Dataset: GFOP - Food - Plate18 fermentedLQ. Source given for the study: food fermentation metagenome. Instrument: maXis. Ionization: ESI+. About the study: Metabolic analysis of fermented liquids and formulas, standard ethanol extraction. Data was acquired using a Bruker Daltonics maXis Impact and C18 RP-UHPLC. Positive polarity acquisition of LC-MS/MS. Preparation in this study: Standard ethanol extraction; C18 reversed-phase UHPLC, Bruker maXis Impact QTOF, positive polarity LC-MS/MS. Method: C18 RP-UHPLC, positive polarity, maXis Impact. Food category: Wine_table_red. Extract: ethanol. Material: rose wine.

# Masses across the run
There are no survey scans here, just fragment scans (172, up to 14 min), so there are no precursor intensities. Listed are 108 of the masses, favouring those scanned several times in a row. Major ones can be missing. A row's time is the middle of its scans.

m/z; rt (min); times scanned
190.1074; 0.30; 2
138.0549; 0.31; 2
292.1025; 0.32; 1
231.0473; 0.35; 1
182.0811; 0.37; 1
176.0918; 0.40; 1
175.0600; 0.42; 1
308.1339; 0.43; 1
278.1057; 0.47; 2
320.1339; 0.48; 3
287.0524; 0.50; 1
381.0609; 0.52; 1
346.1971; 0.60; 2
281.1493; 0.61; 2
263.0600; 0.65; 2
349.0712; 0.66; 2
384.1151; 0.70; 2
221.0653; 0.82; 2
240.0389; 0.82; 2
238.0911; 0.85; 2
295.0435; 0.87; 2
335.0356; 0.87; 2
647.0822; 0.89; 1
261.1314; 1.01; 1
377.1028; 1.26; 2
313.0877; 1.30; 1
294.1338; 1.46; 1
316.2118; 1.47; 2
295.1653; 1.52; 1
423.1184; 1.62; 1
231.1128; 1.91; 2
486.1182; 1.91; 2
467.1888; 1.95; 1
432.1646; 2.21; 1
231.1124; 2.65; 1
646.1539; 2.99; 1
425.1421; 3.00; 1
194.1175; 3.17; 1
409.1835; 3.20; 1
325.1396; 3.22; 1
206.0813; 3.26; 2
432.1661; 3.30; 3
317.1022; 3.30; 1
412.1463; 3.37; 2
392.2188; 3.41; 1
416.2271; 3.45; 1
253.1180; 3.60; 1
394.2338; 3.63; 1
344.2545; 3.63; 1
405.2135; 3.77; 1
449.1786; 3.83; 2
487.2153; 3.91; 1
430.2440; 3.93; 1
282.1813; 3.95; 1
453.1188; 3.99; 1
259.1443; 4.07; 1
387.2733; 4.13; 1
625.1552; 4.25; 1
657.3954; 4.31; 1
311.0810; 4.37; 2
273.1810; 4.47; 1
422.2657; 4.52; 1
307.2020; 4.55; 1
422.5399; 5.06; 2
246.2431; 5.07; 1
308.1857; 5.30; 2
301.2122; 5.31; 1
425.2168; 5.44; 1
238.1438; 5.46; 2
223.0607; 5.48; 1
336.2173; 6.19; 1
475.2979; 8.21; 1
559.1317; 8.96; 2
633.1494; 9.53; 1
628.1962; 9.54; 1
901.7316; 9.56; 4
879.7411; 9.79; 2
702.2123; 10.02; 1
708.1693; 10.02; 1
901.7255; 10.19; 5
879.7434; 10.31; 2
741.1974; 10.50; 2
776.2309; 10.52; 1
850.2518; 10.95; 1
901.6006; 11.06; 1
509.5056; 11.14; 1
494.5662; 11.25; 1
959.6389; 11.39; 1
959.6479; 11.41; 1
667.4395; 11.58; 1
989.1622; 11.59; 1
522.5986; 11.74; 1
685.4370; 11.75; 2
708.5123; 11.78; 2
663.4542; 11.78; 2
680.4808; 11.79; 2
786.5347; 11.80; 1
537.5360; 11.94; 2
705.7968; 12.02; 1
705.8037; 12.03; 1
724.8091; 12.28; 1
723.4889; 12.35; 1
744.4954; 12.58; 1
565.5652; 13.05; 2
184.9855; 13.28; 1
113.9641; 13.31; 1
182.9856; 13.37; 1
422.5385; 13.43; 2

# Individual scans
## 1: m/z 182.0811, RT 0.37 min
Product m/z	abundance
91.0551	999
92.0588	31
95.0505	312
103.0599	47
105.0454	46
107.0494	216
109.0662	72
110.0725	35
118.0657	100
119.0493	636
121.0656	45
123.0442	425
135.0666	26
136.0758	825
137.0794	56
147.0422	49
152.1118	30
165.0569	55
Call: [M+H]+ of Tyrosine (C9H11NO3); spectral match. NC(Cc1ccc(O)cc1)C(=O)O Alternative with the same formula: 3-Hydroxyphenylalanine (NC(Cc1cccc(O)c1)C(=O)O). Compound class: Organic acids and derivatives > Carboxylic acids and derivatives.
Annotated peaks: 91.0551: C7H7+ loss of C2H5NO3; 107.0494: C7H7O+ loss of C2H5NO2; 118.0657: C8H8N+ loss of CH2O2 + H2O; 119.0493: C8H7O+ loss of CH5NO2; 121.0656: C8H9O+ loss of CH3NO2; 123.0442: C7H7O2+ loss of C2H5NO; 136.0758: C8H10NO+ loss of CH2O2

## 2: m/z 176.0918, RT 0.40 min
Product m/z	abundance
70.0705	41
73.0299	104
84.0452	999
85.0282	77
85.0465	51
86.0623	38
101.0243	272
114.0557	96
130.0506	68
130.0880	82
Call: Likely Poly(gamma-ethyl L-glutamate), CCOC(=O)CCC(N)C(=O)O (C7H13NO4, [M+H]+). (p = 0.73). Likely class: Carboxylic acids and derivatives.
Possible structures for C7H13NO4 [M+H]+ (probability): Poly(gamma-ethyl L-glutamate), CCOC(=O)CCC(N)C(=O)O: 0.73; not listed: 0.27
Annotated peaks: 84.0452: C4H6NO+ loss of C3H8O3; 85.0282: C4H5O2+ loss of C3H9NO2; 101.0243: C4H5O3+ loss of C3H9NO; 114.0557: C5H8NO2+ loss of C2H6O2; 130.0506: C5H8NO3+ loss of C2H6O

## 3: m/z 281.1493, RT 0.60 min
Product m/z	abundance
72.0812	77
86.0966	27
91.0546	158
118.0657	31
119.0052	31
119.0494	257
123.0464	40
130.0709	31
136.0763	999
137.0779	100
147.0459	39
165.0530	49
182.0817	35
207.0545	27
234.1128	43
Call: Formula C14H20N2O4, ion [M+H]+. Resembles Tyrosyl-Valine (CC(C)C(NC(=O)C(N)Cc1ccc(O)cc1)C(=O)O) but not peak for peak; possibly an isomer. Belongs to Carboxylic acids and derivatives.
Annotated peaks: 72.0812: C4H10N+; 86.0966: C5H12N+; 91.0546: C7H7+; 119.0494: C8H7O+; 136.0763: C8H10NO+; 182.0817: C9H12NO3+ loss of C5H9NO

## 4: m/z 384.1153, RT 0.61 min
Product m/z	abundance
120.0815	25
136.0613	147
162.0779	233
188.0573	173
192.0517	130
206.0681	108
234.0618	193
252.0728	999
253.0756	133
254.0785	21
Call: C14H17N5O8, seen as [M+H]+. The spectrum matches S-N6-succinyladenosine, O=C(O)CC(Nc1ncnc2c1ncn2C1OC(CO)C(O)C1O)C(=O)O (MSI level 2). A positional isomer or stereoisomer could give the same spectrum. (Purine nucleosides).
Annotated peaks: 162.0779: C7H8N5+; 188.0573: C8H6N5O+; 192.0517: C7H6N5O2+; 206.0681: C8H8N5O2+; 252.0728: C9H10N5O4+ (piece *n1cnc2c(NC(CC(=O)O)C(=O)O)ncnc21)

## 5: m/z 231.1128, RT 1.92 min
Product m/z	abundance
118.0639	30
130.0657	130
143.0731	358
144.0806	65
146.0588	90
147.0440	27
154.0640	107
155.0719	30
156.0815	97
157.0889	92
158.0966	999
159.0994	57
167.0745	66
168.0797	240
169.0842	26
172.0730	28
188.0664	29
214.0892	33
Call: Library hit: Tetrahydroharman-3-carboxylic acid; C13H14N2O2; [M+H]+; c12c([nH]c3ccccc13)C(C)NC(C(=O)O)C2. Regioisomers cannot be ruled out by MS2. (Harmala alkaloids).
Annotated peaks: 130.0657: C9H8N+ indolylmethyl (quinolinium); 143.0731: C10H9N+•; 144.0806: C10H10N+ loss of C3H5NO2; 156.0815: C11H10N+ loss of C2H5NO2; 158.0966: C11H12N+ loss of C2H3NO2

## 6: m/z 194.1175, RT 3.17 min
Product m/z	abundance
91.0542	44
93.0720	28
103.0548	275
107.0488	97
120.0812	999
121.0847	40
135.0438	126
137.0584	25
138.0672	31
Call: [M+H]+ of C11H15NO2; best candidate, uncertain: Ethyl L-phenylalanate, CCOC(=O)C(N)Cc1ccccc1. (p = 0.63). Likely class: Carboxylic acids and derivatives.
Possible structures for C11H15NO2 [M+H]+ (probability): Ethyl L-phenylalanate, CCOC(=O)C(N)Cc1ccccc1: 0.63; not listed: 0.37
Annotated peaks: 91.0542: C7H7+; 103.0548: C8H7+ loss of C3H9NO2; 107.0488: C7H7O+ loss of C4H9NO; 120.0812: C8H10N+ loss of C3H6O2; 135.0438: C8H7O2+ loss of C3H9N

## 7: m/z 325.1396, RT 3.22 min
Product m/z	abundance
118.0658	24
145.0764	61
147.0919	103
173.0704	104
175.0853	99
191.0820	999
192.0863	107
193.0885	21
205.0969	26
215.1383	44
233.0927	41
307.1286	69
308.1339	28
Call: Likely Quinoxalinedione + 2Methyl +, Cc1cc2[nH]c(=O)c(=O)n(CC(O)C(O)C(O)CO)c2cc1C (C15H20N2O6, [M+H]+). (p = 0.78). Likely class: Diazanaphthalenes.
Possible structures for C15H20N2O6 [M+H]+ (probability): Quinoxalinedione + 2Methyl +, Cc1cc2[nH]c(=O)c(=O)n(CC(O)C(O)C(O)CO)c2cc1C: 0.78; Cc1cc2[nH]c(=O)c(=O)[nH]c2c(CC(O)C(O)C(O)CO)c1C: 0.05; not listed: 0.17
Annotated peaks: 145.0764: C9H9N2+; 147.0919: C9H11N2+; 173.0704: C10H9N2O+; 191.0820: C10H11N2O2+ (piece *n1c(=O)c(=O)[nH]c2cc(C)c(C)cc21); 233.0927: C12H13N2O3+ (piece *C(O)Cn1c(=O)c(=O)[nH]c2cc(C)c(C)cc21); 307.1286: C15H19N2O5+ loss of H2O

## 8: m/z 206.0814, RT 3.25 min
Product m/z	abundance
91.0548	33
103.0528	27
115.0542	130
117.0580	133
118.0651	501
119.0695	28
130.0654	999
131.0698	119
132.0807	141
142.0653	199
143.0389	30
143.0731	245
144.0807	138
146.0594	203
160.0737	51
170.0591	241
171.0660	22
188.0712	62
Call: Neutral formula C11H11NO3 ([M+H]+); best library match Indolelactic acid, SMILES O=C(O)C(O)Cc1c[nH]c2ccccc12.
Annotated peaks: 91.0548: C7H7+; 115.0542: C9H7+ loss of C2H5NO3; 117.0580: C8H7N+•; 118.0651: C8H8N+ (piece *c1c[nH]c2ccccc12); 130.0654: C9H8N+ indolylmethyl (quinolinium); 132.0807: C9H10N+ (piece *Cc1c[nH]c2ccccc12); 142.0653: C10H8N+ loss of CH2O2 + H2O; 143.0731: C10H9N+•; 144.0807: C10H10N+ loss of CH2O3; 146.0594: C9H8NO+ loss of C2H4O2; 188.0712: C11H10NO2+ loss of H2O

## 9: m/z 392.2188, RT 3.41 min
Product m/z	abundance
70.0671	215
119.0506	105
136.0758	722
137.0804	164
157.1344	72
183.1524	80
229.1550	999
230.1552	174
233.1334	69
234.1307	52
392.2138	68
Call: Tentatively Tyr-Pro-Ile, CCC(C)C(NC(=O)C1CCCN1C(=O)C(N)Cc1ccc(O)cc1)C(=O)O or a related isomer (C20H29N3O5, [M+H]+). (p = 0.52).
Possible structures for C20H29N3O5 [M+H]+ (probability): Tyr-Pro-Ile, CCC(C)C(NC(=O)C1CCCN1C(=O)C(N)Cc1ccc(O)cc1)C(=O)O: 0.11; not listed: 0.89
Annotated peaks: 136.0758: C8H10NO+; 157.1344: C8H17N2O+; 229.1550: C11H21N2O3+; 230.1552: C15H20NO+; 233.1334: C18H17+

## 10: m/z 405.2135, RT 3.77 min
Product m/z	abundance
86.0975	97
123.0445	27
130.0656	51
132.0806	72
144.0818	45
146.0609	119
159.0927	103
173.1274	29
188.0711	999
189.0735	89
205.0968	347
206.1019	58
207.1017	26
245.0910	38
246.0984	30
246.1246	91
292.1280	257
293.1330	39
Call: Tentatively CCC(C)C(N)C(=O)NC(CO)C(=O)NC(Cc1c[nH]c2ccccc12)C(=O)O or a related isomer (C20H28N4O5, [M+H]+). (p = 0.53). Likely class: Polypeptides.
Possible structures for C20H28N4O5 [M+H]+ (probability): CCC(C)C(N)C(=O)NC(CO)C(=O)NC(Cc1c[nH]c2ccccc12)C(=O)O: 0.07; CC(C)CC(N)C(=O)NC(CO)C(=O)NC(Cc1c[nH]c2ccccc12)C(=O)O: 0.05; not listed: 0.88
Annotated peaks: 86.0975: C5H12N+; 130.0656: C9H8N+; 132.0806: C9H10N+; 144.0818: C10H10N+; 146.0609: C9H8NO+; 159.0927: C10H11N2+; 188.0711: C11H10NO2+; 205.0968: C11H13N2O2+; 246.1246: C13H16N3O2+

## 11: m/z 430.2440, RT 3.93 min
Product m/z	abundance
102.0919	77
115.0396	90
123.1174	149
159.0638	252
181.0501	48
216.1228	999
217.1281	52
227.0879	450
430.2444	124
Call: Likely COC(=O)CCC(=O)OCCN1C(C)(C)CC(OC(=O)CCC(=O)OC)CC1(C)C (C21H35NO8, [M+H]+). (p = 0.75).
Possible structures for C21H35NO8 [M+H]+ (probability): COC(=O)CCC(=O)OCCN1C(C)(C)CC(OC(=O)CCC(=O)OC)CC1(C)C: 0.75; not listed: 0.25
Annotated peaks: 102.0919: C5H12NO+; 115.0396: C5H7O3+ (piece *C(=O)CCC(=O)OC); 123.1174: C9H15+; 181.0501: C9H9O4+; 216.1228: C10H18NO4+; 430.2444: C21H36NO8+ precursor

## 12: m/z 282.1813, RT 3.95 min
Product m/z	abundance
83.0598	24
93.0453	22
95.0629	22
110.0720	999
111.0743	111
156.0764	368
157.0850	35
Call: Likely 3-(1H-imidazol-5-yl)-2-(octanoylamino)propanoic acid, CCCCCCCC(=O)NC(Cc1cnc[nH]1)C(=O)O or a close isomer (C14H23N3O3, [M+H]+). (p = 0.90). Likely class: Carboxylic acids and derivatives.
Possible structures for C14H23N3O3 [M+H]+ (probability): 3-(1H-imidazol-5-yl)-2-(octanoylamino)propanoic acid, CCCCCCCC(=O)NC(Cc1cnc[nH]1)C(=O)O: 0.18; not listed: 0.82
Annotated peaks: 110.0720: C5H8N3+; 156.0764: C6H10N3O2+

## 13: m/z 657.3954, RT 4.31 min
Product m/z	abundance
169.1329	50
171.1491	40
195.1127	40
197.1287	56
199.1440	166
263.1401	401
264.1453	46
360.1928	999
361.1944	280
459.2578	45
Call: Likely CC(C)C(N)C(=O)NC(C(=O)NC(C(=O)N1CCCC1C(=O)N1CCCC1C(=O)NC(Cc1ccccc1)C(=O)O)C(C)C)C(C)C or a close isomer (C34H52N6O7, [M+H]+). (p = 0.72). Likely class: Polypeptides.
Annotated peaks: 197.1287: C10H17N2O2+; 199.1440: C10H19N2O2+; 263.1401: C14H19N2O3+; 360.1928: C19H26N3O4+; 459.2578: C19H35N6O7+

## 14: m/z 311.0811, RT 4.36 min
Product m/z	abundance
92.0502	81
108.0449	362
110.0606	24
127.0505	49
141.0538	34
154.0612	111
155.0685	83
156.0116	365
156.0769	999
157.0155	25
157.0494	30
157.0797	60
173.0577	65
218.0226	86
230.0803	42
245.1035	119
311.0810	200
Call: Likely Sulfadimethoxine, COc1cc(NS(=O)(=O)c2ccc(N)cc2)nc(OC)n1 (C12H14N4O4S, [M+H]+). (p = 0.79). Likely class: Benzene and substituted derivatives.
Possible structures for C12H14N4O4S [M+H]+ (probability): Sulfadimethoxine, COc1cc(NS(=O)(=O)c2ccc(N)cc2)nc(OC)n1: 0.79; sulphamoprine, COc1cc(OC)nc(NS(=O)(=O)c2ccc(N)cc2)n1: 0.09; Sulfadoxine, COc1ncnc(NS(=O)(=O)c2ccc(N)cc2)c1OC: 0.05; not listed: 0.07
Annotated peaks: 92.0502: C6H6N+ (piece *c1ccc(N)cc1); 108.0449: C6H6NO+; 127.0505: C5H7N2O2+; 154.0612: C6H8N3O2+ (piece *Nc1cc(OC)nc(OC)n1); 156.0116: C6H6NO2S+ (piece *S(=O)(=O)c1ccc(N)cc1); 156.0769: C6H10N3O2+ (piece *Nc1cc(OC)nc(OC)n1); 218.0226: C6H8N3O4S+ (piece *S(=O)(=O)Nc1cc(OC)nc(OC)n1); 245.1035: C12H13N4O2+ loss of H2O2S; 311.0810: C12H15N4O4S+ precursor

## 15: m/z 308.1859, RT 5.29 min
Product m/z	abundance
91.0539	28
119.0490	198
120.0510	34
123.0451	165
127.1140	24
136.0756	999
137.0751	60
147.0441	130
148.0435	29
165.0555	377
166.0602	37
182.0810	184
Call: Tyr-C8:0, C17H25NO4, [M+H]+, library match (level 2). SMILES CCCCCCCC(=O)NC(Cc1ccc(O)cc1)C(=O)O.
Annotated peaks: 91.0539: C7H7+ benzyl/tropylium; 119.0490: C8H7O+; 123.0451: C7H7O2+; 136.0756: C8H10NO+ tyrosine immonium; 147.0441: C9H7O2+; 165.0555: C9H9O3+ (piece *C(Cc1ccc(O)cc1)C(=O)O); 182.0810: C9H12NO3+ (piece *NC(Cc1ccc(O)cc1)C(=O)O)

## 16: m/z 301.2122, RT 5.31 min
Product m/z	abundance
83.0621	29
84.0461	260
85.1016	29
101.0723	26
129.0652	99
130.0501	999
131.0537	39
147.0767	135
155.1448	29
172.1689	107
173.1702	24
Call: Putatively Gln-C10:0 (C15H28N2O4, [M+H]+): CCCCCCCCCC(=O)NC(CCC(N)=O)C(=O)O.
Annotated peaks: 85.1016: C6H13+ (piece *CCCCCC); 129.0652: C5H9N2O2+; 130.0501: C5H8NO3+ (piece *C(CCC(N)=O)C(=O)O); 147.0767: C5H11N2O3+ (piece *NC(CCC(N)=O)C(=O)O)

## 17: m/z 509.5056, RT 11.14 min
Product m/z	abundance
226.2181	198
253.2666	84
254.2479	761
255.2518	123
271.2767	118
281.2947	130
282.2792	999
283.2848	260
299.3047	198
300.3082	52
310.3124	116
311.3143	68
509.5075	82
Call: Tentatively N-[2-(tetradecanoylamino)ethyl]hexadecanamide, CCCCCCCCCCCCCCCC(=O)NCCNC(=O)CCCCCCCCCCCCC or a related isomer (C32H64N2O2, [M+H]+). (p = 0.50). Likely class: Fatty Acyls.
Annotated peaks: 254.2479: C16H32NO+; 281.2947: C18H37N2+; 282.2792: C18H36NO+; 509.5075: C32H65N2O2+ precursor

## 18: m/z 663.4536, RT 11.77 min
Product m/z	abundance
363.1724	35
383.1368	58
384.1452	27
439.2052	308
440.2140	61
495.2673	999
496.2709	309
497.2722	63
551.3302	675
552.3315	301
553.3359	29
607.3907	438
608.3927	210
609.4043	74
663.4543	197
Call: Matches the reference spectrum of Tris(2,4-di-tert-butylphenyl)phosphate. Formula C42H63O4P, ion [M+H]+, structure c1(C(C)(C)C)cc(C(C)(C)C)ccc1OP(=O)(Oc1ccc(C(C)(C)C)cc1C(C)(C)C)Oc1ccc(C(C)(C)C)cc1C(C)(C)C.
Annotated peaks: 439.2052: C26H32O4P+; 495.2673: C30H40O4P+; 551.3302: C34H48O4P+; 607.3907: C38H56O4P+ loss of C4H8; 663.4543: C42H64O4P+ precursor

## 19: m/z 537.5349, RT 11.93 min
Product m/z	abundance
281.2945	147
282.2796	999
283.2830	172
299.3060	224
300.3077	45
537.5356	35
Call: Tentatively N-[2-(hexadecanoylamino)ethyl]hexadecanamide, CCCCCCCCCCCCCCCC(=O)NCCNC(=O)CCCCCCCCCCCCCCC or a related isomer (C34H68N2O2, [M+H]+). (p = 0.68).
Annotated peaks: 282.2796: C18H36NO+; 299.3060: C18H39N2O+; 537.5356: C34H69N2O2+ precursor

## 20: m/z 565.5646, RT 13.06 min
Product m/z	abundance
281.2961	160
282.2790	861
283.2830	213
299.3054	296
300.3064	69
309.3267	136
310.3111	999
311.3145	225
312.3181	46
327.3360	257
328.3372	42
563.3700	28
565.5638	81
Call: Likely N-[2-(hexadecanoylamino)ethyl]octadecanamide, CCCCCCCCCCCCCCCCCC(=O)NCCNC(=O)CCCCCCCCCCCCCCC or a close isomer (C36H72N2O2, [M+H]+). (p = 0.73). Likely class: Fatty Acyls.
Annotated peaks: 281.2961: C18H37N2+; 282.2790: C18H36NO+; 299.3054: C18H39N2O+; 309.3267: C20H41N2+; 310.3111: C20H40NO+; 565.5638: C36H73N2O2+ precursor

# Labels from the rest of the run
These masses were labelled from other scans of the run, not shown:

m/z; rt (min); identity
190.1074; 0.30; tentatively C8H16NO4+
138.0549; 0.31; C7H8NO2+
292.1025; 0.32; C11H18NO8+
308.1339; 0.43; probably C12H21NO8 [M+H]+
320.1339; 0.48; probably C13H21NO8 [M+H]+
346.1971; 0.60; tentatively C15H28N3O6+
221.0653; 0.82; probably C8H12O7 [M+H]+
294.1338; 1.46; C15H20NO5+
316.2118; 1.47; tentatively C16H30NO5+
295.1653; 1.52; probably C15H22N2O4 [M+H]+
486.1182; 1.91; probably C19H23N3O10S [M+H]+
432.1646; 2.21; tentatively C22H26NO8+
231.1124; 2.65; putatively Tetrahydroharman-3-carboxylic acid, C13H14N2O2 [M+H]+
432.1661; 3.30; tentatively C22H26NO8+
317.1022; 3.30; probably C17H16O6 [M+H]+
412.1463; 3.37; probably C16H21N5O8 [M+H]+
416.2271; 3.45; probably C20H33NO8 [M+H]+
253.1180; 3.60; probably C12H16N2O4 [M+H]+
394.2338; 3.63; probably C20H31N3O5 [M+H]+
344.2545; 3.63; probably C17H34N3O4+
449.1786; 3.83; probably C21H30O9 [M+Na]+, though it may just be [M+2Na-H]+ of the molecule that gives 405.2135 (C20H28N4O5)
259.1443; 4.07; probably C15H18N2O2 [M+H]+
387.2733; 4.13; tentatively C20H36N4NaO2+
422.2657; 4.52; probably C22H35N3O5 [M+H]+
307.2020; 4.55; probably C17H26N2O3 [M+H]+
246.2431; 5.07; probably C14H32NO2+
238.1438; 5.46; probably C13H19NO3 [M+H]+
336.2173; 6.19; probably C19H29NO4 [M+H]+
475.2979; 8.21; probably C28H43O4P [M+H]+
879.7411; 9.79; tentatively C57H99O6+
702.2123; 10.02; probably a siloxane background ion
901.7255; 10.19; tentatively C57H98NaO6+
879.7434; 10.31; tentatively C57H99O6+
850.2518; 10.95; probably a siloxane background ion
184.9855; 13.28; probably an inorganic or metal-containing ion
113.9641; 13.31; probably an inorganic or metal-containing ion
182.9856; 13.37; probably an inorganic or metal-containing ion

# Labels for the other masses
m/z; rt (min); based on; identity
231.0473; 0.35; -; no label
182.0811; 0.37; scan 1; putatively Tyrosine or an isomer, C9H11NO3 [M+H]+
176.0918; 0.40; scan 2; likely Poly(gamma-ethyl L-glutamate), C7H13NO4 [M+H]+
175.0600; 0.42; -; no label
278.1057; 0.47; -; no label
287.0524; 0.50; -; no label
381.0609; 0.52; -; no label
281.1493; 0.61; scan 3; tentatively Tyrosyl-Valine or an isomer, C14H20N2O4 [M+H]+
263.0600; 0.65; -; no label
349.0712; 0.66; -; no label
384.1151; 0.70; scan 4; putatively S-N6-succinyladenosine, C14H17N5O8 [M+H]+
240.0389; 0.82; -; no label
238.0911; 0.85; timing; probably [M+NH4]+ of the molecule that gives 221.0653 (C8H12O7)
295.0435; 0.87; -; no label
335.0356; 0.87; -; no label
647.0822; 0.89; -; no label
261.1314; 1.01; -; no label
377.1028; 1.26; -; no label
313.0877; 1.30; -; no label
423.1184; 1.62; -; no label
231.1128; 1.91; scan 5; putatively Tetrahydroharman-3-carboxylic acid, C13H14N2O2 [M+H]+
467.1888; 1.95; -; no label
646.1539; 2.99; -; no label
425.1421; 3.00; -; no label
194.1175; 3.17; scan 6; tentatively Ethyl L-phenylalanate, C11H15NO2 [M+H]+
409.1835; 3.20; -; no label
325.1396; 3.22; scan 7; likely Quinoxalinedione + 2Methyl +, C15H20N2O6 [M+H]+
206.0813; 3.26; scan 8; putatively Indolelactic acid, C11H11NO3 [M+H]+
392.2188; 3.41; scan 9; tentatively Tyr-Pro-Ile or an isomer, C20H29N3O5 [M+H]+
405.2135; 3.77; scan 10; tentatively CCC(C)C(N)C(=O)NC(CO)C(=O)NC(Cc1c[nH]c2ccccc12)C(=O)O or an isomer, C20H28N4O5 [M+H]+
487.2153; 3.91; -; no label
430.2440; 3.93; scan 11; likely COC(=O)CCC(=O)OCCN1C(C)(C)CC(OC(=O)CCC(=O)OC)CC1(C)C, C21H35NO8 [M+H]+, usually a lab contaminant
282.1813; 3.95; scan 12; likely 3-(1H-imidazol-5-yl)-2-(octanoylamino)propanoic acid or an isomer, C14H23N3O3 [M+H]+
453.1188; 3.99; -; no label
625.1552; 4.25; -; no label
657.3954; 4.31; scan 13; likely CC(C)C(N)C(=O)NC(C(=O)NC(C(=O)N1CCCC1C(=O)N1CCCC1C(=O)NC(Cc1ccccc1)C(=O)O)C(C)C)C(C)C or an isomer, C34H52N6O7 [M+H]+
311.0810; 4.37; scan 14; likely Sulfadimethoxine, C12H14N4O4S [M+H]+, often an added standard
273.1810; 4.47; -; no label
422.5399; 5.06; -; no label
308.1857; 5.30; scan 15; putatively Tyr-C8:0, C17H25NO4 [M+H]+
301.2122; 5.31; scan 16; putatively Gln-C10:0, C15H28N2O4 [M+H]+
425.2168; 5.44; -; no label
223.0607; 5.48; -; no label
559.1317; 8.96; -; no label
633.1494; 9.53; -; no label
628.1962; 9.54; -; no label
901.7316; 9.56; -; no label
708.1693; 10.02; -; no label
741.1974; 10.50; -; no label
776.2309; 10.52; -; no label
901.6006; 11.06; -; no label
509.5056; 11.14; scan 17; tentatively N-[2-(tetradecanoylamino)ethyl]hexadecanamide or an isomer, C32H64N2O2 [M+H]+, usually a lab contaminant
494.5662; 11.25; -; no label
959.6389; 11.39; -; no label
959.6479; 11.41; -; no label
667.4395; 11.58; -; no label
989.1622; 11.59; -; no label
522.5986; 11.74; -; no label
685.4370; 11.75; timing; probably [M+Na]+ of the molecule that gives 663.4542 (putatively Tris(2,4-di-tert-butylphenyl)phosphate), usually a lab contaminant
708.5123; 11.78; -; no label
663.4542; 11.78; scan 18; putatively Tris(2,4-di-tert-butylphenyl)phosphate, C42H63O4P [M+H]+, usually a lab contaminant
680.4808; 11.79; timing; probably [M+NH4]+ of the molecule that gives 663.4542 (putatively Tris(2,4-di-tert-butylphenyl)phosphate), usually a lab contaminant
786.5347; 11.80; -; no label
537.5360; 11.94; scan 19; tentatively N-[2-(hexadecanoylamino)ethyl]hexadecanamide or an isomer, C34H68N2O2 [M+H]+, usually a lab contaminant
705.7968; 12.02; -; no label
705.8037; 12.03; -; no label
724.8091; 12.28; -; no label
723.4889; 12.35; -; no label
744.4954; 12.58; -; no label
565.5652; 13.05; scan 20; likely N-[2-(hexadecanoylamino)ethyl]octadecanamide or an isomer, C36H72N2O2 [M+H]+, usually a lab contaminant
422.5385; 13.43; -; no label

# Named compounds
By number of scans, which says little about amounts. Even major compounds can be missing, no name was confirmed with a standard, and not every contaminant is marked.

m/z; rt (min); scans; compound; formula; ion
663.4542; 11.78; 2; putatively Tris(2,4-di-tert-butylphenyl)phosphate, usually a lab contaminant; C42H63O4P; [M+H]+
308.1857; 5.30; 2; putatively Tyr-C8:0; C17H25NO4; [M+H]+
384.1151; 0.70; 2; putatively S-N6-succinyladenosine; C14H17N5O8; [M+H]+
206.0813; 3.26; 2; putatively Indolelactic acid; C11H11NO3; [M+H]+
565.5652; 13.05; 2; likely N-[2-(hexadecanoylamino)ethyl]octadecanamide or an isomer, usually a lab contaminant; C36H72N2O2; [M+H]+
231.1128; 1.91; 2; putatively Tetrahydroharman-3-carboxylic acid; C13H14N2O2; [M+H]+
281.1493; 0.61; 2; tentatively Tyrosyl-Valine or an isomer; C14H20N2O4; [M+H]+
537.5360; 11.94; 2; tentatively N-[2-(hexadecanoylamino)ethyl]hexadecanamide or an isomer, usually a lab contaminant; C34H68N2O2; [M+H]+
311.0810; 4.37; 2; likely Sulfadimethoxine, often an added standard; C12H14N4O4S; [M+H]+
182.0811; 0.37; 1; putatively Tyrosine or an isomer; C9H11NO3; [M+H]+
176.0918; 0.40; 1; likely Poly(gamma-ethyl L-glutamate); C7H13NO4; [M+H]+
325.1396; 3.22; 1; likely Quinoxalinedione + 2Methyl +; C15H20N2O6; [M+H]+
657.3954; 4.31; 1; likely CC(C)C(N)C(=O)NC(C(=O)NC(C(=O)N1CCCC1C(=O)N1CCCC1C(=O)NC(Cc1ccccc1)C(=O)O)C(C)C)C(C)C or an isomer; C34H52N6O7; [M+H]+
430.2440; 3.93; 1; likely COC(=O)CCC(=O)OCCN1C(C)(C)CC(OC(=O)CCC(=O)OC)CC1(C)C, usually a lab contaminant; C21H35NO8; [M+H]+
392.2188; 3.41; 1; tentatively Tyr-Pro-Ile or an isomer; C20H29N3O5; [M+H]+
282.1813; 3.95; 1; likely 3-(1H-imidazol-5-yl)-2-(octanoylamino)propanoic acid or an isomer; C14H23N3O3; [M+H]+
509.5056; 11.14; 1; tentatively N-[2-(tetradecanoylamino)ethyl]hexadecanamide or an isomer, usually a lab contaminant; C32H64N2O2; [M+H]+
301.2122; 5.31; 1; putatively Gln-C10:0; C15H28N2O4; [M+H]+
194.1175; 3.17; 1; tentatively Ethyl L-phenylalanate; C11H15NO2; [M+H]+
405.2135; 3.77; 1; tentatively CCC(C)C(N)C(=O)NC(CO)C(=O)NC(Cc1c[nH]c2ccccc12)C(=O)O or an isomer; C20H28N4O5; [M+H]+